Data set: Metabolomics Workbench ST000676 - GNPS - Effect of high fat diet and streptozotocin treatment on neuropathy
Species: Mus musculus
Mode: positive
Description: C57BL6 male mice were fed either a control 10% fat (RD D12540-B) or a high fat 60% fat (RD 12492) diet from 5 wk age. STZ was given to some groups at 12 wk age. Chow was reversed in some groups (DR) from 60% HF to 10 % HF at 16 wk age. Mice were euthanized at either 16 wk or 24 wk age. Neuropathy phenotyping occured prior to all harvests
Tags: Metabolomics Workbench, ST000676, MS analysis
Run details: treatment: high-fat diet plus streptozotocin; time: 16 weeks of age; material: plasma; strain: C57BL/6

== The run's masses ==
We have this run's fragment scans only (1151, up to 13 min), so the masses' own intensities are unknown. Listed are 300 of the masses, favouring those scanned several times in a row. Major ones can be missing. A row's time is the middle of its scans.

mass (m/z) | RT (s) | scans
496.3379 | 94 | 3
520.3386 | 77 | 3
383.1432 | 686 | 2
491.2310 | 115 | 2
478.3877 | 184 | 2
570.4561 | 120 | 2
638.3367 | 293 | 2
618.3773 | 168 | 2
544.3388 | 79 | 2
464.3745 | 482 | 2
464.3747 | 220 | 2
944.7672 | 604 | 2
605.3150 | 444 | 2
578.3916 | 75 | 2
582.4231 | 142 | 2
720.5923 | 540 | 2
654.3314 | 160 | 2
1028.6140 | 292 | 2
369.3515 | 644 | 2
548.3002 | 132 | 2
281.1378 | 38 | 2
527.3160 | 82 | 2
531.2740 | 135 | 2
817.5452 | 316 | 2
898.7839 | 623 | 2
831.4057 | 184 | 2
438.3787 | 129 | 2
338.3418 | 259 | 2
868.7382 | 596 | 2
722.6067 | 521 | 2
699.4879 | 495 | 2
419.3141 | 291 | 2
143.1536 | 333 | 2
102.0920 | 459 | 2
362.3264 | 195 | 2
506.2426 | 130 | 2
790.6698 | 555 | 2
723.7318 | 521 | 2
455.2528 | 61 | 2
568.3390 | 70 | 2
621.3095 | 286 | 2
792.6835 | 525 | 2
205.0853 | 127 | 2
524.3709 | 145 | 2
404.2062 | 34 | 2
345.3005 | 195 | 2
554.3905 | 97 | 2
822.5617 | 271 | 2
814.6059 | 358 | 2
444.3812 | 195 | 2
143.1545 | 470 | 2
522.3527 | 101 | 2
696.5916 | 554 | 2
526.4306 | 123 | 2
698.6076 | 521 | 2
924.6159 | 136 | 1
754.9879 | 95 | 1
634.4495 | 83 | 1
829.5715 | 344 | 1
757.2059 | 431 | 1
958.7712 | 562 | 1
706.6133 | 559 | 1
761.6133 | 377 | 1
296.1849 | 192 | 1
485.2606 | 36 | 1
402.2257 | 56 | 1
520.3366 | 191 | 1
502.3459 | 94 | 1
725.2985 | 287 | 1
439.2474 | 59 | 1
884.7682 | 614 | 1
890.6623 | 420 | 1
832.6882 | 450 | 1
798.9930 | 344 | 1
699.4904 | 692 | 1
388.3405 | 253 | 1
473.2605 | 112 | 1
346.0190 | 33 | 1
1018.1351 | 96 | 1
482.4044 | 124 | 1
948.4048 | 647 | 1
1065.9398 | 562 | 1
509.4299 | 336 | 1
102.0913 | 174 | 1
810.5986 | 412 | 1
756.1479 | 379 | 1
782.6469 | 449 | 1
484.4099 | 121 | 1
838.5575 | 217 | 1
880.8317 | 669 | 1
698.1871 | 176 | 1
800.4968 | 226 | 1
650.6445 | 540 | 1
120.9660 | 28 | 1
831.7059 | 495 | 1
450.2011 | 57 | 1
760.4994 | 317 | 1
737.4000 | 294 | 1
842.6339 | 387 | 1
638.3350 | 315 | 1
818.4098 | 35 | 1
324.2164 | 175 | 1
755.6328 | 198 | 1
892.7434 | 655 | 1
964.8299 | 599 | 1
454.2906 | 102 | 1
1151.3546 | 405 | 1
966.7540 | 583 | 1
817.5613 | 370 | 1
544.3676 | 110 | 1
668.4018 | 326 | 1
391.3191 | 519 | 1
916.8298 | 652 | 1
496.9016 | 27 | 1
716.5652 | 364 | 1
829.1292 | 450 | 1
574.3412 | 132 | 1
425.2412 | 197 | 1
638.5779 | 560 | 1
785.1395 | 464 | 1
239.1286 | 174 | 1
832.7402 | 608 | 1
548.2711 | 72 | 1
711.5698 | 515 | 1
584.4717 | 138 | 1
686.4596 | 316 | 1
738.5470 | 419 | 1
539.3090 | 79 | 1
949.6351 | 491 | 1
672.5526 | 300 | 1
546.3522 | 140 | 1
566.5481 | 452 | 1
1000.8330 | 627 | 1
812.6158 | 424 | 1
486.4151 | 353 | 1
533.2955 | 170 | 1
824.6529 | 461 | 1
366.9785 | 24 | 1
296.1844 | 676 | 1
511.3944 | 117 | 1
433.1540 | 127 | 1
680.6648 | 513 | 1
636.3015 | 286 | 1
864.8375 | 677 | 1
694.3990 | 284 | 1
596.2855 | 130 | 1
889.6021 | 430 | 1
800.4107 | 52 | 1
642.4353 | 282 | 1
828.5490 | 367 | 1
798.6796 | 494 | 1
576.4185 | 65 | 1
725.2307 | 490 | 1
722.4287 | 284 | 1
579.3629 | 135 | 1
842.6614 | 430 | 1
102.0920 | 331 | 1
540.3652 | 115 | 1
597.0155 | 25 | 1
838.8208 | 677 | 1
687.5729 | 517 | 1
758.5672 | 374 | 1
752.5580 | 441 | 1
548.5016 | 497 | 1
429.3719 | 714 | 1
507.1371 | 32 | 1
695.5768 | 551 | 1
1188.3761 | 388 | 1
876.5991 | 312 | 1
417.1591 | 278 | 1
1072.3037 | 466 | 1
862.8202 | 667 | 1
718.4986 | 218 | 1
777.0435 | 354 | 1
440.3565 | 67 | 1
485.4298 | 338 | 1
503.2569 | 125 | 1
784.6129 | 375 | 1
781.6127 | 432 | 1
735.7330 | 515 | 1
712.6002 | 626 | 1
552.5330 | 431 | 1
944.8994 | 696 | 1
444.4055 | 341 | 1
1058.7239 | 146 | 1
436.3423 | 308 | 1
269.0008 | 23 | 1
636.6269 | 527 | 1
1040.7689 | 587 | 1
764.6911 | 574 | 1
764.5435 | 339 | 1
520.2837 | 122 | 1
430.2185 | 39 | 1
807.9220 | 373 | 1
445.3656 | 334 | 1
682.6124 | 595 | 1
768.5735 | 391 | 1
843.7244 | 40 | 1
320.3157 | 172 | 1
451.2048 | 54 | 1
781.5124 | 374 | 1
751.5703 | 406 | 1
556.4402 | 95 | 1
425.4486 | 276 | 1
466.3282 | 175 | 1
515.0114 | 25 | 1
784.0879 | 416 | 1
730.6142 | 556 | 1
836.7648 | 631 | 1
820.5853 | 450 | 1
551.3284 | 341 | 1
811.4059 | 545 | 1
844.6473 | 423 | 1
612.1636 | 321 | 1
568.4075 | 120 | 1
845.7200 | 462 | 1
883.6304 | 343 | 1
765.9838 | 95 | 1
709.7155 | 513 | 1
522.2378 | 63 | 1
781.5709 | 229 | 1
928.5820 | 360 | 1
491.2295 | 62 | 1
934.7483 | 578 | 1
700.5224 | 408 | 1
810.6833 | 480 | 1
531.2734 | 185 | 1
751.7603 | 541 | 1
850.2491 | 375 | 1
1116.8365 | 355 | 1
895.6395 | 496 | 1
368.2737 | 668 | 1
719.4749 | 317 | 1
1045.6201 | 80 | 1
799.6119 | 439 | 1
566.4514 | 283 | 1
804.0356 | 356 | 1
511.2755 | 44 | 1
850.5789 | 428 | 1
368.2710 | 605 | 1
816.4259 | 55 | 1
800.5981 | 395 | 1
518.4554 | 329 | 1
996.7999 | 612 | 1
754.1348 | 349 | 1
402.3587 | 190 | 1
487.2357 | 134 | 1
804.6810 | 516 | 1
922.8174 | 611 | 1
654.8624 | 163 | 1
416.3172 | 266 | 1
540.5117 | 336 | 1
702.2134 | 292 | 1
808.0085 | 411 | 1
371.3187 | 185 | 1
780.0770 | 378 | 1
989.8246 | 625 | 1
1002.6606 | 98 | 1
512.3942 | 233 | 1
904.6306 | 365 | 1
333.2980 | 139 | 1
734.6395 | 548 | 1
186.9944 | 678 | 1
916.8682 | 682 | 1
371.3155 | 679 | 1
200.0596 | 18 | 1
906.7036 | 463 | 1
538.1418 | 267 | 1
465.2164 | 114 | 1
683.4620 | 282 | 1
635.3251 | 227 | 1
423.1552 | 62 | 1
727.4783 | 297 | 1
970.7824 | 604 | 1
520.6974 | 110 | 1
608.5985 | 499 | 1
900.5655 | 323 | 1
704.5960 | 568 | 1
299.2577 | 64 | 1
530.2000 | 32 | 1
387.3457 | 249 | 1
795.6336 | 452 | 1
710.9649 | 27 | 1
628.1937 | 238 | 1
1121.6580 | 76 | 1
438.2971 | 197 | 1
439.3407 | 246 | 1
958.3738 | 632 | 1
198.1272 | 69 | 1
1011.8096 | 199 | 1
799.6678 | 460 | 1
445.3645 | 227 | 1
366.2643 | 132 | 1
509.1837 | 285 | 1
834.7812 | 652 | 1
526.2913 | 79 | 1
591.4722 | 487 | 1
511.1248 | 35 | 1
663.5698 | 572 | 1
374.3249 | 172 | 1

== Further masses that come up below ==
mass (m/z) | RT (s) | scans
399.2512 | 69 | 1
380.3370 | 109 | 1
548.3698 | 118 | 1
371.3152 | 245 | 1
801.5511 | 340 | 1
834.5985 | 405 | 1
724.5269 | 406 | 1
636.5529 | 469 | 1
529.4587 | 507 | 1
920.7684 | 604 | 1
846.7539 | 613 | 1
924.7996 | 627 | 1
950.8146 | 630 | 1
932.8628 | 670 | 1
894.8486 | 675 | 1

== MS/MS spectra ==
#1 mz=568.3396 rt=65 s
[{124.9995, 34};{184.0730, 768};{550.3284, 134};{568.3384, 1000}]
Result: C30H50NO7P, seen as [M+H]+: LPC 22:6.
Peak formulas, by exact mass: m/z 124.9995 C2H6O4P+; m/z 184.0730 C5H15NO4P+; m/z 568.3384 C30H51NO7P+ precursor

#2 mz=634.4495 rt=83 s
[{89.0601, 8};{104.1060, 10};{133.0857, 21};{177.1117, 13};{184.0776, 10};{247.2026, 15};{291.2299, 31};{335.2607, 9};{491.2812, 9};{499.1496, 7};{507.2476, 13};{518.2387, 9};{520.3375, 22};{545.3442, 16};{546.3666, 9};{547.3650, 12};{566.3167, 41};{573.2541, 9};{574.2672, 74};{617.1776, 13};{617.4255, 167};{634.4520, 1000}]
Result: [M+NH4]+ of C33H60O10, probably Nonoxynol-9, CCCCCCCCCc1ccc(OCCOCCOCCOCCOCCOCCOCCOCCOCCO)cc1.
Peak formulas, by exact mass: m/z 89.0601 C4H9O2+ (*CCOCCO); m/z 133.0857 C6H13O3+ (*CCOCCOCCO); m/z 177.1117 C8H17O4+ (*CCOCCOCCOCCO); m/z 291.2299 C19H31O2+ (*CCOCCOc1ccc(CCCCCCCCC)cc1); m/z 520.3375 C30H48O7+•; m/z 546.3666 C28H52NO9+ (loss of C5H12O); m/z 617.4255 C33H61O10+ (loss of NH3); m/z 634.4520 C33H64NO10+ precursor
Structure candidates for C33H60O10 [M+NH4]+, most likely first: 0.84 Nonoxynol-9, CCCCCCCCCc1ccc(OCCOCCOCCOCCOCCOCCOCCOCCOCCO)cc1; 0.04 CCC(C)CC(C)(CC)c1ccc(OCCOCCOCCOCCOCCOCCOCCOCCOCCO)cc1; 0.12 none of these

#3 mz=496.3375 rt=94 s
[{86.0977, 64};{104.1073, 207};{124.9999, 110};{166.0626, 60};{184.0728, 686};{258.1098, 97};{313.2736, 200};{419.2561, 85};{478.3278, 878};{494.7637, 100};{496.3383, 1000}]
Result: LPC 16:0, C24H50NO7P, [M+H]+; lysophosphatidylcholine by its class-specific fragments. The spectrum gives chain length, not branching or attachment site.
Peak formulas, by exact mass: m/z 104.1073 C5H14NO+; m/z 124.9999 C2H6O4P+; m/z 166.0626 C5H13NO3P+; m/z 184.0728 C5H15NO4P+; m/z 258.1098 C8H21NO6P+; m/z 313.2736 C19H37O3+; m/z 419.2561 C21H40O6P+; m/z 478.3278 C24H49NO6P+ (loss of H2O); m/z 496.3383 C24H51NO7P+ precursor

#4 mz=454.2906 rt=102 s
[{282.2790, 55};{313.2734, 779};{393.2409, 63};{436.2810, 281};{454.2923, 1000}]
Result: Lipid: LPE 16:0 (C21H44NO7P, [M+H]+).
Peak formulas, by exact mass: m/z 282.2790 C18H36NO+; m/z 313.2734 C19H37O3+; m/z 393.2409 C19H38O6P+ (loss of C2H7NO); m/z 436.2810 C21H43NO6P+ (loss of H2O); m/z 454.2923 C21H45NO7P+ precursor

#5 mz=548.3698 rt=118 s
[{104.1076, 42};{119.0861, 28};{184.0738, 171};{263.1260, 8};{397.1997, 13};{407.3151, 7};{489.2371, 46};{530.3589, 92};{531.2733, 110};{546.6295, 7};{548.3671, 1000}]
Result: Lipid: LPC 20:2 (C28H54NO7P, [M+H]+).
Peak formulas, by exact mass: m/z 104.1076 C5H14NO+; m/z 119.0861 C9H11+; m/z 184.0738 C5H15NO4P+; m/z 263.1260 C15H19O4+; m/z 407.3151 C25H43O4+; m/z 530.3589 C28H53NO6P+ (loss of H2O); m/z 548.3671 C28H55NO7P+ precursor

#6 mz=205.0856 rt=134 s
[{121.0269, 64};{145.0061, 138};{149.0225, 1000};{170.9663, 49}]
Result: [M+H-H2O]+ of C12H14O4, probably Monobutyl phthalate, CCCCOC(=O)c1ccccc1C(=O)O. This scan alone may not settle the call.
Peak formulas, by exact mass: m/z 149.0225 C8H5O3+ (*C(=O)c1ccccc1C(=O)O)
Structure candidates for C12H14O4 [M+H-H2O]+, most likely first: 0.76 Monobutyl phthalate, CCCCOC(=O)c1ccccc1C(=O)O; 0.24 none of these

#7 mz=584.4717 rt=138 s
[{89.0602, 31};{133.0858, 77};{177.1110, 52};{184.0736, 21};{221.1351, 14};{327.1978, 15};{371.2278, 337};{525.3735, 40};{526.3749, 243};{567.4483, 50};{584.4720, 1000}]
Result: [M+NH4]+ of C30H62O9; a weak lead is CCCCCCCCCCCCCCOCCOCCOCCOCCOCCOCCOCCOCCO or something close to it.
Peak formulas, by exact mass: m/z 89.0602 C4H9O2+; m/z 133.0858 C6H13O3+; m/z 177.1110 C8H17O4+; m/z 371.2278 C16H35O9+; m/z 567.4483 C30H63O9+ (loss of NH3); m/z 584.4720 C30H66NO9+ precursor
Structure candidates for C30H62O9 [M+NH4]+, most likely first: 0.39 CCCCCCCCCCCCCCOCCOCCOCCOCCOCCOCCOCCOCCO; 0.05 CCCCCCCCCCCCC(C)OCCOCCOCCOCCOCCOCCOCCOCCO (in silico); 0.56 none of these

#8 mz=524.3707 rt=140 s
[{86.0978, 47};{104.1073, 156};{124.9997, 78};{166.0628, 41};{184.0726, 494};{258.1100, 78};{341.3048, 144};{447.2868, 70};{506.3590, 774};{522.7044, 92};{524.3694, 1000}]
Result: lysophosphatidylcholine; LPC 18:0; C26H54NO7P; [M+H]+.
Peak formulas, by exact mass: m/z 104.1073 C5H14NO+; m/z 124.9997 C2H6O4P+; m/z 166.0628 C5H13NO3P+; m/z 184.0726 C5H15NO4P+; m/z 258.1100 C8H21NO6P+; m/z 341.3048 C21H41O3+; m/z 447.2868 C23H44O6P+; m/z 506.3590 C26H53NO6P+ (loss of H2O); m/z 524.3694 C26H55NO7P+ precursor

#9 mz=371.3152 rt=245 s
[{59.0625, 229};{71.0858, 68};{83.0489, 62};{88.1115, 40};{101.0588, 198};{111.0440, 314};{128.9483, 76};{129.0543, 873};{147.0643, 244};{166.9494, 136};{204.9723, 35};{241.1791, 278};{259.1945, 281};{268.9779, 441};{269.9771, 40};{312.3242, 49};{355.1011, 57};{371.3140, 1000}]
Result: Tentatively Di(2-ethylhexyl) adipate, CCCCC(CC)COC(=O)CCCCC(=O)OCC(CC)CCCC (C22H42O4, [M+H]+). This scan alone may not settle the call.
Peak formulas, by exact mass: m/z 71.0858 C5H11+; m/z 83.0489 C5H7O+; m/z 101.0588 C5H9O2+; m/z 111.0440 C6H7O2+; m/z 129.0543 C6H9O3+; m/z 147.0643 C6H11O4+; m/z 241.1791 C14H25O3+; m/z 371.3140 C22H43O4+ precursor
Structure candidates for C22H42O4 [M+H]+, most likely first: 0.50 Di(2-ethylhexyl) adipate, CCCCC(CC)COC(=O)CCCCC(=O)OCC(CC)CCCC; 0.11 Dioctyl adipate, CCCCCCCCOC(=O)CCCCC(=O)OCCCCCCCC; 0.39 none of these

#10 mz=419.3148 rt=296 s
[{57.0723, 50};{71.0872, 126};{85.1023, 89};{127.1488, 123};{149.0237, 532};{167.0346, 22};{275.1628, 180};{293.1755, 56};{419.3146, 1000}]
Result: Likely Diisononyl phthalate, CC(C)CCCCCCOC(=O)c1ccccc1C(=O)OCCCCCCC(C)C or a close isomer (C26H42O4, [M+H]+).
Peak formulas, by exact mass: m/z 85.1023 C6H13+; m/z 127.1488 C9H19+; m/z 149.0237 C8H5O3+; m/z 167.0346 C8H7O4+; m/z 275.1628 C17H23O3+; m/z 293.1755 C17H25O4+; m/z 419.3146 C26H43O4+ precursor

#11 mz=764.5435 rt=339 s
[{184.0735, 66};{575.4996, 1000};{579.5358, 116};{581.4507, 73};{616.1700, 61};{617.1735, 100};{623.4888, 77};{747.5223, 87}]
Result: Level 3: PG 34:2 | C40H75O10P | [M+NH4]+.
Peak formulas, by exact mass: m/z 579.5358 C37H71O4+; m/z 581.4507 C31H66O7P+; m/z 623.4888 C37H67O7+; m/z 747.5223 C40H76O10P+ (loss of NH3)

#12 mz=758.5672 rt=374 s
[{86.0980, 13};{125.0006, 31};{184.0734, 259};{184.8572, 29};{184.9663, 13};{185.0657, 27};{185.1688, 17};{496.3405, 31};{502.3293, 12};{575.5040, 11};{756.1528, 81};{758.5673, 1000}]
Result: [M+H]+ of PC 34:2, C42H80NO8P (rule-based lipid annotation).
Peak formulas, by exact mass: m/z 125.0006 C2H6O4P+; m/z 184.0734 C5H15NO4P+; m/z 496.3405 C24H51NO7P+; m/z 502.3293 C26H49NO6P+; m/z 575.5040 C37H67O4+; m/z 758.5673 C42H81NO8P+ precursor

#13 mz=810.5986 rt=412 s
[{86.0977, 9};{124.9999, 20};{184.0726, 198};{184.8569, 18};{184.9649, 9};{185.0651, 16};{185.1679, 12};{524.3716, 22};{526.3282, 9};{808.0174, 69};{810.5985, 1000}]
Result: PC 38:4, C46H84NO8P, [M+H]+; phosphatidylcholine by its class-specific fragments.
Peak formulas, by exact mass: m/z 124.9999 C2H6O4P+; m/z 184.0726 C5H15NO4P+; m/z 524.3716 C26H55NO7P+; m/z 526.3282 C28H49NO6P+; m/z 810.5985 C46H85NO8P+ precursor

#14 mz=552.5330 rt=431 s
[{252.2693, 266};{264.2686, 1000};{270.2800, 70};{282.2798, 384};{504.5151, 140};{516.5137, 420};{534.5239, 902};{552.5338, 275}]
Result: Fragments are those of a ceramide. Mass fits Cer 18:1;O2/17:0, C35H69NO3, as [M+H]+. Double-bond positions are not determined.
Peak formulas, by exact mass: m/z 252.2693 C17H34N+; m/z 264.2686 C18H34N+; m/z 270.2800 C17H36NO+; m/z 282.2798 C18H36NO+; m/z 504.5151 C34H66NO+ (loss of CH4O2); m/z 516.5137 C35H66NO+ (loss of 2 H2O); m/z 534.5239 C35H68NO2+ (loss of H2O); m/z 552.5338 C35H70NO3+ precursor

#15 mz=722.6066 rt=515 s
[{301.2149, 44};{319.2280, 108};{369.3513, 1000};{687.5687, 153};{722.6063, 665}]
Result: [M+NH4]+ of CE 20:4;O2, C47H76O4.
Peak formulas, by exact mass: m/z 301.2149 C20H29O2+; m/z 319.2280 C20H31O3+; m/z 369.3513 C27H45+; m/z 687.5687 C47H75O3+ (loss of H2O + NH3); m/z 722.6063 C47H80NO4+ precursor

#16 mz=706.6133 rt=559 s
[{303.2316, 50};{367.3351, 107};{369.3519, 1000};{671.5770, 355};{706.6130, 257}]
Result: [M+NH4]+ of CE 20:4;O, C47H76O3.
Peak formulas, by exact mass: m/z 303.2316 C20H31O2+; m/z 367.3351 C27H43+; m/z 369.3519 C27H45+; m/z 671.5770 C47H75O2+ (loss of H2O + NH3); m/z 706.6130 C47H80NO3+ precursor

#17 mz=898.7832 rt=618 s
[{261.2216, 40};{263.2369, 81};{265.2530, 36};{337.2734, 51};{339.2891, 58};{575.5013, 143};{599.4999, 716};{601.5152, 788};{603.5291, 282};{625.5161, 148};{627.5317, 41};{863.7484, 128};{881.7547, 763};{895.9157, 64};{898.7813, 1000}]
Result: Lipid: TG 54:5 (C57H100O6, [M+NH4]+).
Peak formulas, by exact mass: m/z 261.2216 C18H29O+; m/z 263.2369 C18H31O+; m/z 265.2530 C18H33O+; m/z 337.2734 C21H37O3+; m/z 339.2891 C21H39O3+; m/z 575.5013 C37H67O4+; m/z 599.4999 C39H67O4+; m/z 601.5152 C39H69O4+; m/z 625.5161 C41H69O4+; m/z 627.5317 C41H71O4+; m/z 863.7484 C57H99O5+ (loss of H2O + NH3); m/z 881.7547 C57H101O6+ (loss of NH3); m/z 898.7813 C57H104NO6+ precursor

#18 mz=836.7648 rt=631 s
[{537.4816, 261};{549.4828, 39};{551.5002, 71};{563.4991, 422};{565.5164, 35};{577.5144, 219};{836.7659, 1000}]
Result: Level 3: TG 49:1 | C52H98O6 | [M+NH4]+.
Peak formulas, by exact mass: m/z 551.5002 C35H67O4+; m/z 563.4991 C36H67O4+; m/z 565.5164 C36H69O4+; m/z 836.7659 C52H102NO6+ precursor

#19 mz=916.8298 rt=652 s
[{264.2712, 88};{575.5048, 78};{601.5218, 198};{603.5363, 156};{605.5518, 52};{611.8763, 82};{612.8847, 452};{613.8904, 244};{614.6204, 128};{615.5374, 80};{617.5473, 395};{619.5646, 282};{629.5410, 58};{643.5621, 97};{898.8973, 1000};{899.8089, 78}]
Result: Lipid: TG 55:3 (C58H106O6, [M+NH4]+).
Peak formulas, by exact mass: m/z 575.5048 C37H67O4+; m/z 601.5218 C39H69O4+; m/z 603.5363 C39H71O4+; m/z 605.5518 C39H73O4+; m/z 614.6204 C42H80NO+; m/z 615.5374 C40H71O4+; m/z 617.5473 C40H73O4+; m/z 619.5646 C40H75O4+; m/z 643.5621 C42H75O4+; m/z 899.8089 C58H107O6+ (loss of NH3)

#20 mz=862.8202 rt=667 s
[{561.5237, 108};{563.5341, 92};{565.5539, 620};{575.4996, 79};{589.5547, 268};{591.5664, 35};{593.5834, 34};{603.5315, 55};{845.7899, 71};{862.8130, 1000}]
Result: [M+NH4]+ of C55H104O5. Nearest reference: TG O-52:2; the fit is partial.
Peak formulas, by exact mass: m/z 565.5539 C37H73O3+; m/z 591.5664 C39H75O3+; m/z 862.8130 C55H108NO5+ precursor

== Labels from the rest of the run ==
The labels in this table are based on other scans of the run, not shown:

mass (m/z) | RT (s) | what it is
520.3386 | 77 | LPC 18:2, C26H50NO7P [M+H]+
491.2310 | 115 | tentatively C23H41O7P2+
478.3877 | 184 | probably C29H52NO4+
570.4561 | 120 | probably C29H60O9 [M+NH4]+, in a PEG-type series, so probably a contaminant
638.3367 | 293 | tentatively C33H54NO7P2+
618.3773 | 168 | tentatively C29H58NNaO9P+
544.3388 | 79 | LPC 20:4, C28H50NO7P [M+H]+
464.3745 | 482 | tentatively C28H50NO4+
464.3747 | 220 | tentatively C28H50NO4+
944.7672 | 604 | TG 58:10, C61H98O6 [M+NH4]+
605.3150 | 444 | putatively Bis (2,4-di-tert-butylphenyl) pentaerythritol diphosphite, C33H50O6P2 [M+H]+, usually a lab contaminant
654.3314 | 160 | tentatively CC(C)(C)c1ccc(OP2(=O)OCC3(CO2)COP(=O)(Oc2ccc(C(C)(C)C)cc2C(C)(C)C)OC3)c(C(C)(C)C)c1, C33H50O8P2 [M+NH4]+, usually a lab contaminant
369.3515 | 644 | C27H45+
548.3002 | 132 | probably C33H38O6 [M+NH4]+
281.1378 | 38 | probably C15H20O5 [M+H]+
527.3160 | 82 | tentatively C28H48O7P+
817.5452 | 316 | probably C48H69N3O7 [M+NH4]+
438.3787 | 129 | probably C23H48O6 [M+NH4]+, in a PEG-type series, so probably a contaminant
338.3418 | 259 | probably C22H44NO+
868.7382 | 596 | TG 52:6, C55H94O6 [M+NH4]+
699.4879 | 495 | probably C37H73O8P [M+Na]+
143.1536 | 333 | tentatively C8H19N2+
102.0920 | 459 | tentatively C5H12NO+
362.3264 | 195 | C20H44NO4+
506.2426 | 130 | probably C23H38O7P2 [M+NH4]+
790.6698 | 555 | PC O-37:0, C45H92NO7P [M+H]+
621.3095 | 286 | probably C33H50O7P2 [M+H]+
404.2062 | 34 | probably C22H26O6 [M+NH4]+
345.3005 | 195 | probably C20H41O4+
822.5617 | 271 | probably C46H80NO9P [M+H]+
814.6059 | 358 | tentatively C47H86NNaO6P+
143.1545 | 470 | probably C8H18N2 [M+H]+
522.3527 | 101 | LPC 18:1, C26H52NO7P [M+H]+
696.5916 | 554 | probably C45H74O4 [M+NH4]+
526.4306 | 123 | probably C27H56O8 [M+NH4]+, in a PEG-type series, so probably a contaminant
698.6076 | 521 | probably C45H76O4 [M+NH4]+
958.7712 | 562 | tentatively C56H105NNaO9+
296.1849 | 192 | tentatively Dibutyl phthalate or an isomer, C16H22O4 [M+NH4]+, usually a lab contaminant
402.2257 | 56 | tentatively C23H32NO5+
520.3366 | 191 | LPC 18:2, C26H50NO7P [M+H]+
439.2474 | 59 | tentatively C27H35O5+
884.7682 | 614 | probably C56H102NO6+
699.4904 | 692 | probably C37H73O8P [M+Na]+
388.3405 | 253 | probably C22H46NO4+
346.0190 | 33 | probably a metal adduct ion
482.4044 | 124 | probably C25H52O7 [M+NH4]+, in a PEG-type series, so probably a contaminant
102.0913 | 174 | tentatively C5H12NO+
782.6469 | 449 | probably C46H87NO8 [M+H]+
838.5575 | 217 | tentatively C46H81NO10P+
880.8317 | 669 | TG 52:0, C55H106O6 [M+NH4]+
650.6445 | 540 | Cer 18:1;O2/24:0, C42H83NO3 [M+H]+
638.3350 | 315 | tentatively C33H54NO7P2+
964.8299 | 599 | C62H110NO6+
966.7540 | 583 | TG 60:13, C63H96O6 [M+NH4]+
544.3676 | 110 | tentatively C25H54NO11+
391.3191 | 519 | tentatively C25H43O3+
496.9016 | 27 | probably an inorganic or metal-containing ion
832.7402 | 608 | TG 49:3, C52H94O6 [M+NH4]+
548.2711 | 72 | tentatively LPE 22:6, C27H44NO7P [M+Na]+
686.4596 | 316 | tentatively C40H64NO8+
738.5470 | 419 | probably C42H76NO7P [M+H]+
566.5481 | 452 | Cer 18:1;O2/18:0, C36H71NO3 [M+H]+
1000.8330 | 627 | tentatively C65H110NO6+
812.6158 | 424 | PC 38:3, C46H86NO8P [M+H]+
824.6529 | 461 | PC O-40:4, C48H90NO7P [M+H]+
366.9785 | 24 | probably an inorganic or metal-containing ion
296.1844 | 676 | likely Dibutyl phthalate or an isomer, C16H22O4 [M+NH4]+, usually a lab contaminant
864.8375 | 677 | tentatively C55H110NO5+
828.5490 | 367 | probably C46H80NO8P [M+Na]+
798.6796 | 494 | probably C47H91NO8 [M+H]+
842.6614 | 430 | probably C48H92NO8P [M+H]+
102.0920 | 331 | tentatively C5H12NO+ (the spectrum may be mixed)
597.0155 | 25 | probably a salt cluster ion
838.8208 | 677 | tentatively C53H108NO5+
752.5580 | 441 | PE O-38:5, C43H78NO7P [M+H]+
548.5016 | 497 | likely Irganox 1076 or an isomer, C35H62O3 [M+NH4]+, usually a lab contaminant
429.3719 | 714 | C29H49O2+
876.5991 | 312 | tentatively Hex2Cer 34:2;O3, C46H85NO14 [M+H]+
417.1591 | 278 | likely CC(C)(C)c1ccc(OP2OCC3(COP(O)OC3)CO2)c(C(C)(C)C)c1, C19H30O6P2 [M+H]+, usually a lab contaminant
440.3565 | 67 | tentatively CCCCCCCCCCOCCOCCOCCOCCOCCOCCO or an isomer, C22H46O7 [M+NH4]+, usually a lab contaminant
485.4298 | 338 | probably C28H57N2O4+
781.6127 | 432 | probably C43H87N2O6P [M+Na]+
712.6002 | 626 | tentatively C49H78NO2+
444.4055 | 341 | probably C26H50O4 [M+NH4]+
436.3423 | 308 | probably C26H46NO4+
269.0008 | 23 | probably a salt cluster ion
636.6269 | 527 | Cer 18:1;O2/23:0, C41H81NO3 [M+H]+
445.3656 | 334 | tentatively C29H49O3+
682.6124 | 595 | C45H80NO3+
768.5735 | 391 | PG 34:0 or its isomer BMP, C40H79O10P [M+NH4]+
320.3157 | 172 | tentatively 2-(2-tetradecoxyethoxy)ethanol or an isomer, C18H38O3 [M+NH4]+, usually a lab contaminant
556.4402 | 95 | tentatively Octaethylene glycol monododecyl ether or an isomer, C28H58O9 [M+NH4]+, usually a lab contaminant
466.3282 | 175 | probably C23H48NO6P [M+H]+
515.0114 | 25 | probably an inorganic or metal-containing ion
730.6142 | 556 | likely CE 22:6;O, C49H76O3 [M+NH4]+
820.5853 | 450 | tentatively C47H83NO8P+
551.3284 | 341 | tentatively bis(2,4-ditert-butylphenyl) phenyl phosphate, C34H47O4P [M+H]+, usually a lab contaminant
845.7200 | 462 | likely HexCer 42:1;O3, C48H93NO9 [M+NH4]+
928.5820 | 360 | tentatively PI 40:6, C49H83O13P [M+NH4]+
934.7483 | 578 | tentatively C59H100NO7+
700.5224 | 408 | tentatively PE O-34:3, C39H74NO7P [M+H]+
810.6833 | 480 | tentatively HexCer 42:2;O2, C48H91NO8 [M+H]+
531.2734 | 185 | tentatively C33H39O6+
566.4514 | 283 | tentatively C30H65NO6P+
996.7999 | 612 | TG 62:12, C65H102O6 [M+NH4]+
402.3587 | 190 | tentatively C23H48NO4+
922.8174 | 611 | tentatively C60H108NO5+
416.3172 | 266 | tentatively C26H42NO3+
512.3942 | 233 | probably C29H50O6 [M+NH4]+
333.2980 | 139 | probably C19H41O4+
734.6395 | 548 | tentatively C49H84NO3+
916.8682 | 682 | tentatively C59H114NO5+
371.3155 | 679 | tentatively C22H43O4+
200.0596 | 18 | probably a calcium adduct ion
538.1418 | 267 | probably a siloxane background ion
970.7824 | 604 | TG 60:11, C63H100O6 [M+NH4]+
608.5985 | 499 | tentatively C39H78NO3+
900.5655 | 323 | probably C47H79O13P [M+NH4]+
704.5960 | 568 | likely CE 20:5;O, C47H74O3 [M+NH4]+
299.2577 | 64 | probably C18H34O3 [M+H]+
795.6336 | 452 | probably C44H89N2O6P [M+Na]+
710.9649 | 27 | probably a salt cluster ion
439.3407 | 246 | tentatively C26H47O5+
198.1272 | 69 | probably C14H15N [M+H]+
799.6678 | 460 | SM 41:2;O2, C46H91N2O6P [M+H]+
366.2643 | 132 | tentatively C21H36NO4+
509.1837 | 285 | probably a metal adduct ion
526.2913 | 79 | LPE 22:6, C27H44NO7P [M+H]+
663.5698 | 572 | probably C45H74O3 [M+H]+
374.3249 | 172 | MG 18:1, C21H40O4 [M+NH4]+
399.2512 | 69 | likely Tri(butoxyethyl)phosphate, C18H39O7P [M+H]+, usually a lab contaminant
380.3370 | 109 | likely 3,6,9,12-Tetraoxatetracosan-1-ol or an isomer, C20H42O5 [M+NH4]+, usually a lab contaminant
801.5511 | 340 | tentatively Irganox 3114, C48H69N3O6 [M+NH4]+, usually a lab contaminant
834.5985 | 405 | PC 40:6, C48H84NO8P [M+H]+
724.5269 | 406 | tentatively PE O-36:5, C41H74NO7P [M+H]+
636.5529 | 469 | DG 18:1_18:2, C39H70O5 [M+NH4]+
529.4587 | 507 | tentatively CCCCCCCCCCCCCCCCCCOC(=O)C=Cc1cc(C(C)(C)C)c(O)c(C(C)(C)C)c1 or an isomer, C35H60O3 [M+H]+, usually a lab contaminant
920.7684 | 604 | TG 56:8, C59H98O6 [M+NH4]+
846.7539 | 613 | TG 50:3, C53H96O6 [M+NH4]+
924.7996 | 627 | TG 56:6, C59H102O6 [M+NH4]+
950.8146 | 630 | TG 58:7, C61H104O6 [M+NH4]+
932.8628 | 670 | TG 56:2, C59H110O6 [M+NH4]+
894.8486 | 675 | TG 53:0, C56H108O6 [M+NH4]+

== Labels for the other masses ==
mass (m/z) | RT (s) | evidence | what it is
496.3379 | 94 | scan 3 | LPC 16:0, C24H50NO7P [M+H]+
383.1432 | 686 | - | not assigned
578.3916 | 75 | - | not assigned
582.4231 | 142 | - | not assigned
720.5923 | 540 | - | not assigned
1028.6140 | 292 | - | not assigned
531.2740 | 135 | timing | probably [M+H]+ of the molecule that gives 548.3002 (C33H38O6)
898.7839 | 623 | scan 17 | TG 54:5, C57H100O6 [M+NH4]+
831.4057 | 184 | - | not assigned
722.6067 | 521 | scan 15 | CE 20:4;O2, C47H76O4 [M+NH4]+
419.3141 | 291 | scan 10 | likely Diisononyl phthalate or an isomer, C26H42O4 [M+H]+, usually a lab contaminant
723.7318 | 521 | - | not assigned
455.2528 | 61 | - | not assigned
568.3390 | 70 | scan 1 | putatively LPC 22:6, C30H50NO7P [M+H]+
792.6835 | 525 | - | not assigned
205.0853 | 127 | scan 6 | likely Monobutyl phthalate, C12H14O4 [M+H-H2O]+, usually a lab contaminant
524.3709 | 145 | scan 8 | LPC 18:0, C26H54NO7P [M+H]+
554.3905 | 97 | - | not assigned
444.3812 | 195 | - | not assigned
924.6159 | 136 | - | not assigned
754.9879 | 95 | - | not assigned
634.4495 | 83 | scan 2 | likely Nonoxynol-9, C33H60O10 [M+NH4]+, usually a lab contaminant
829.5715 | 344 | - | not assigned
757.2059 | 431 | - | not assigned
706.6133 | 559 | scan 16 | CE 20:4;O, C47H76O3 [M+NH4]+
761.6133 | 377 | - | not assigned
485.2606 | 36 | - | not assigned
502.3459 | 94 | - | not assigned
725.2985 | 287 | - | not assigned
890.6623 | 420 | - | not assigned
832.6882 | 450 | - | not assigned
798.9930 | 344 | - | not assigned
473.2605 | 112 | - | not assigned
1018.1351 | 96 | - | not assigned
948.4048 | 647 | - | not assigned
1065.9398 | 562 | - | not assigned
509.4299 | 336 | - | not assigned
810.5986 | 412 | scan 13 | PC 38:4, C46H84NO8P [M+H]+
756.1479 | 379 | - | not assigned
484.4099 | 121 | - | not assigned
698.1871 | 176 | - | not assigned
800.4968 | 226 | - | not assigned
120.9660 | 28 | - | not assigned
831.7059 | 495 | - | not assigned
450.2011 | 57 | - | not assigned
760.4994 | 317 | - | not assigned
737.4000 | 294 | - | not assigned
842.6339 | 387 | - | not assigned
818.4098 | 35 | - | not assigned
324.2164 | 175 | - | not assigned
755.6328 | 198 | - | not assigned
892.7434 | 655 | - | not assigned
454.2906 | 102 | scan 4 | LPE 16:0, C21H44NO7P [M+H]+
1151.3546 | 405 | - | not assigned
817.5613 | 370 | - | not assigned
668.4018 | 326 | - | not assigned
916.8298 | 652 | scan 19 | TG 55:3, C58H106O6 [M+NH4]+
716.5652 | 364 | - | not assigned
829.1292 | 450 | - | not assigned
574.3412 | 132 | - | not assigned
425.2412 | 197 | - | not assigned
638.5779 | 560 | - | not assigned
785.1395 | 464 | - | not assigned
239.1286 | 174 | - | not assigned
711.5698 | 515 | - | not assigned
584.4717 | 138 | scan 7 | tentatively CCCCCCCCCCCCCCOCCOCCOCCOCCOCCOCCOCCOCCO or an isomer, C30H62O9 [M+NH4]+, usually a lab contaminant
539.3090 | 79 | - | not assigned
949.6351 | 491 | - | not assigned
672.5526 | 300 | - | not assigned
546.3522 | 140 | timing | probably [M+Na]+ of the molecule that gives 524.3709 (LPC 18:0)
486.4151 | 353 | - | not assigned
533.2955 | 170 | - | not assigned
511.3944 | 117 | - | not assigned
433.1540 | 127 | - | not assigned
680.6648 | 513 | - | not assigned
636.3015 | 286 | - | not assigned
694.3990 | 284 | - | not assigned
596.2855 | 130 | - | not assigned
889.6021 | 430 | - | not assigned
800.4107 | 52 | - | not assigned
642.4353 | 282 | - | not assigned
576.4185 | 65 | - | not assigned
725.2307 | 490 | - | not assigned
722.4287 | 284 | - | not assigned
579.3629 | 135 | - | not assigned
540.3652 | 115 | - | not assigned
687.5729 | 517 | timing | probably [M+H-H2O]+ of the molecule that gives 722.6067 (CE 20:4;O2)
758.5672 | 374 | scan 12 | PC 34:2, C42H80NO8P [M+H]+
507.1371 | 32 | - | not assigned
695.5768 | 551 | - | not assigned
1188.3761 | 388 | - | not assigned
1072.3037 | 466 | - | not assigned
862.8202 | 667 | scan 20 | tentatively TG O-52:2 or an isomer, C55H104O5 [M+NH4]+
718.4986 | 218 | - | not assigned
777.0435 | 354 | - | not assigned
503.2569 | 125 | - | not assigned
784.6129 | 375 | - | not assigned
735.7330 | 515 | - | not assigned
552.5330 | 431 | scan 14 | Cer 18:1;O2/17:0, C35H69NO3 [M+H]+
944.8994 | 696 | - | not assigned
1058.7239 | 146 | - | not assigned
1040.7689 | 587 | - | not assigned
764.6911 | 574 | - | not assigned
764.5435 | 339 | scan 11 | PG 34:2 or its isomer BMP, C40H75O10P [M+NH4]+
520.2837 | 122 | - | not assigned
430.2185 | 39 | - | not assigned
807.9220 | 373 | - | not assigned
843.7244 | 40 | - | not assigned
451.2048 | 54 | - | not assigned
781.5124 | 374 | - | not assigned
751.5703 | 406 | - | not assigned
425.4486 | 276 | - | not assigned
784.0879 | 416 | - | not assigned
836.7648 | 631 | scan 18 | TG 49:1, C52H98O6 [M+NH4]+
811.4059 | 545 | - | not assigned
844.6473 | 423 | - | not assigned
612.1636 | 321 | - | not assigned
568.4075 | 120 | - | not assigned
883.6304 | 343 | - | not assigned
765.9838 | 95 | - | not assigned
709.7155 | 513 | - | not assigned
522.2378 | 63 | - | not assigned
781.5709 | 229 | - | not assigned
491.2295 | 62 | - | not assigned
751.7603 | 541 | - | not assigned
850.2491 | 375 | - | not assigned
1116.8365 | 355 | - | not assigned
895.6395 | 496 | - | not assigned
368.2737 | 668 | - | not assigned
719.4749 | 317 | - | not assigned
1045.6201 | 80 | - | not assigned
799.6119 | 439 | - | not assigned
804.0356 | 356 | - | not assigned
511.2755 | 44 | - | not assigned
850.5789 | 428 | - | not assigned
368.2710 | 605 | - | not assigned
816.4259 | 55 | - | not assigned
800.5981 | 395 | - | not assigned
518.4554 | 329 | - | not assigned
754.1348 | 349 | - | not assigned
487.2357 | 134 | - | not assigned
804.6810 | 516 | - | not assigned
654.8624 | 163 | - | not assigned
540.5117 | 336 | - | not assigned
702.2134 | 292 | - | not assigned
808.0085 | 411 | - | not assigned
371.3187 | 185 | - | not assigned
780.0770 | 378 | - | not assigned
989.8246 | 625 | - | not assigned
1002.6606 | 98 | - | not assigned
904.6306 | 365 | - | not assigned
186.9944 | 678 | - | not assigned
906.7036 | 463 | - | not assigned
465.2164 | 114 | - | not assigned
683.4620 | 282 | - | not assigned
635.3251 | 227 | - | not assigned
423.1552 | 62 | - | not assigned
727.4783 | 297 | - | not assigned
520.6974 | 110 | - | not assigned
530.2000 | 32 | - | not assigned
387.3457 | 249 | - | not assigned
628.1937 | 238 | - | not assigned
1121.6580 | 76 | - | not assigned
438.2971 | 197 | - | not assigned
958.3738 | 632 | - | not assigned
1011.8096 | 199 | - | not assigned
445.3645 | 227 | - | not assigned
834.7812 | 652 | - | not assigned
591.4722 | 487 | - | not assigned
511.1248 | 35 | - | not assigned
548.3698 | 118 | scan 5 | LPC 20:2, C28H54NO7P [M+H]+
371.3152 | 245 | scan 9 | tentatively Di(2-ethylhexyl) adipate, C22H42O4 [M+H]+, usually a lab contaminant

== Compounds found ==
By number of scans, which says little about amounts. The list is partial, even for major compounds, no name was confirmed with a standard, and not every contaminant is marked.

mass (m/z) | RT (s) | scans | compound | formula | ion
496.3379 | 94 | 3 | LPC 16:0 | C24H50NO7P | [M+H]+
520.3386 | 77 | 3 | LPC 18:2 | C26H50NO7P | [M+H]+
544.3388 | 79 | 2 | LPC 20:4 | C28H50NO7P | [M+H]+
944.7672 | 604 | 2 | TG 58:10 | C61H98O6 | [M+NH4]+
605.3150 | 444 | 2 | putatively Bis (2,4-di-tert-butylphenyl) pentaerythritol diphosphite, usually a lab contaminant | C33H50O6P2 | [M+H]+
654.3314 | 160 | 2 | tentatively CC(C)(C)c1ccc(OP2(=O)OCC3(CO2)COP(=O)(Oc2ccc(C(C)(C)C)cc2C(C)(C)C)OC3)c(C(C)(C)C)c1, usually a lab contaminant | C33H50O8P2 | [M+NH4]+
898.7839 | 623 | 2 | TG 54:5 | C57H100O6 | [M+NH4]+
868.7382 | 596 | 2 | TG 52:6 | C55H94O6 | [M+NH4]+
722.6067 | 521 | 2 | CE 20:4;O2 | C47H76O4 | [M+NH4]+
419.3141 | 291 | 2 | likely Diisononyl phthalate or an isomer, usually a lab contaminant | C26H42O4 | [M+H]+
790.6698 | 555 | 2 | PC O-37:0 | C45H92NO7P | [M+H]+
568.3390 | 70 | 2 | putatively LPC 22:6 | C30H50NO7P | [M+H]+
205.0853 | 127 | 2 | likely Monobutyl phthalate, usually a lab contaminant | C12H14O4 | [M+H-H2O]+
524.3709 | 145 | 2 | LPC 18:0 | C26H54NO7P | [M+H]+
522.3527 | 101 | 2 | LPC 18:1 | C26H52NO7P | [M+H]+
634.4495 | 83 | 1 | likely Nonoxynol-9, usually a lab contaminant | C33H60O10 | [M+NH4]+
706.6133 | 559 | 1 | CE 20:4;O | C47H76O3 | [M+NH4]+
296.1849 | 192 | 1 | tentatively Dibutyl phthalate or an isomer, usually a lab contaminant | C16H22O4 | [M+NH4]+
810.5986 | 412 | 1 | PC 38:4 | C46H84NO8P | [M+H]+
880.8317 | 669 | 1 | TG 52:0 | C55H106O6 | [M+NH4]+
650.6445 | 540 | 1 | Cer 18:1;O2/24:0 | C42H83NO3 | [M+H]+
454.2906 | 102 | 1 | LPE 16:0 | C21H44NO7P | [M+H]+
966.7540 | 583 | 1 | TG 60:13 | C63H96O6 | [M+NH4]+
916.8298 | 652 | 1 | TG 55:3 | C58H106O6 | [M+NH4]+
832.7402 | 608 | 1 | TG 49:3 | C52H94O6 | [M+NH4]+
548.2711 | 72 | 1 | tentatively LPE 22:6 | C27H44NO7P | [M+Na]+
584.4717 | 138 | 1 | tentatively CCCCCCCCCCCCCCOCCOCCOCCOCCOCCOCCOCCOCCO or an isomer, usually a lab contaminant | C30H62O9 | [M+NH4]+
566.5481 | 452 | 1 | Cer 18:1;O2/18:0 | C36H71NO3 | [M+H]+
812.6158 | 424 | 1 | PC 38:3 | C46H86NO8P | [M+H]+
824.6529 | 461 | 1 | PC O-40:4 | C48H90NO7P | [M+H]+
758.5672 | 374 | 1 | PC 34:2 | C42H80NO8P | [M+H]+
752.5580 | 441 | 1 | PE O-38:5 | C43H78NO7P | [M+H]+
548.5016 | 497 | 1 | likely Irganox 1076 or an isomer, usually a lab contaminant | C35H62O3 | [M+NH4]+
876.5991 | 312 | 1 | tentatively Hex2Cer 34:2;O3 | C46H85NO14 | [M+H]+
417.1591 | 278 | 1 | likely CC(C)(C)c1ccc(OP2OCC3(COP(O)OC3)CO2)c(C(C)(C)C)c1, usually a lab contaminant | C19H30O6P2 | [M+H]+
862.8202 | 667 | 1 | tentatively TG O-52:2 or an isomer | C55H104O5 | [M+NH4]+
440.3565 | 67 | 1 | tentatively CCCCCCCCCCOCCOCCOCCOCCOCCOCCO or an isomer, usually a lab contaminant | C22H46O7 | [M+NH4]+
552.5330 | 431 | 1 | Cer 18:1;O2/17:0 | C35H69NO3 | [M+H]+
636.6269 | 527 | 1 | Cer 18:1;O2/23:0 | C41H81NO3 | [M+H]+
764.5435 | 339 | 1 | PG 34:2 or its isomer BMP | C40H75O10P | [M+NH4]+
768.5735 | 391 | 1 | PG 34:0 or its isomer BMP | C40H79O10P | [M+NH4]+
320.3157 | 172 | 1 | tentatively 2-(2-tetradecoxyethoxy)ethanol or an isomer, usually a lab contaminant | C18H38O3 | [M+NH4]+
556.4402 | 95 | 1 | tentatively Octaethylene glycol monododecyl ether or an isomer, usually a lab contaminant | C28H58O9 | [M+NH4]+
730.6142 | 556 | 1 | likely CE 22:6;O | C49H76O3 | [M+NH4]+
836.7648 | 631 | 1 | TG 49:1 | C52H98O6 | [M+NH4]+
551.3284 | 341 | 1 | tentatively bis(2,4-ditert-butylphenyl) phenyl phosphate, usually a lab contaminant | C34H47O4P | [M+H]+
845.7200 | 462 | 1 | likely HexCer 42:1;O3 | C48H93NO9 | [M+NH4]+
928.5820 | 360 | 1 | tentatively PI 40:6 | C49H83O13P | [M+NH4]+
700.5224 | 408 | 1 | tentatively PE O-34:3 | C39H74NO7P | [M+H]+
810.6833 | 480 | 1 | tentatively HexCer 42:2;O2 | C48H91NO8 | [M+H]+
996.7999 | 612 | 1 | TG 62:12 | C65H102O6 | [M+NH4]+
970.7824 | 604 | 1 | TG 60:11 | C63H100O6 | [M+NH4]+
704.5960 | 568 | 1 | likely CE 20:5;O | C47H74O3 | [M+NH4]+
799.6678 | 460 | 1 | SM 41:2;O2 | C46H91N2O6P | [M+H]+
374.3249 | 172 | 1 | MG 18:1 | C21H40O4 | [M+NH4]+
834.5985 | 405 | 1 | PC 40:6 | C48H84NO8P | [M+H]+
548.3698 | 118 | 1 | LPC 20:2 | C28H54NO7P | [M+H]+
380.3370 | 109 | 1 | likely 3,6,9,12-Tetraoxatetracosan-1-ol or an isomer, usually a lab contaminant | C20H42O5 | [M+NH4]+
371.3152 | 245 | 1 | tentatively Di(2-ethylhexyl) adipate, usually a lab contaminant | C22H42O4 | [M+H]+
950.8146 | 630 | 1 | TG 58:7 | C61H104O6 | [M+NH4]+
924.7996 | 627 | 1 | TG 56:6 | C59H102O6 | [M+NH4]+
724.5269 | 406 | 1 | tentatively PE O-36:5 | C41H74NO7P | [M+H]+
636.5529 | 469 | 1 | DG 18:1_18:2 | C39H70O5 | [M+NH4]+
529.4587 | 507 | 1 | tentatively CCCCCCCCCCCCCCCCCCOC(=O)C=Cc1cc(C(C)(C)C)c(O)c(C(C)(C)C)c1 or an isomer, usually a lab contaminant | C35H60O3 | [M+H]+
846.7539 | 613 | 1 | TG 50:3 | C53H96O6 | [M+NH4]+
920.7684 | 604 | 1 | TG 56:8 | C59H98O6 | [M+NH4]+
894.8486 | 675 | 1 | TG 53:0 | C56H108O6 | [M+NH4]+
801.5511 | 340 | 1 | tentatively Irganox 3114, usually a lab contaminant | C48H69N3O6 | [M+NH4]+
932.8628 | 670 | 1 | TG 56:2 | C59H110O6 | [M+NH4]+
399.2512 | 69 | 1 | likely Tri(butoxyethyl)phosphate, usually a lab contaminant | C18H39O7P | [M+H]+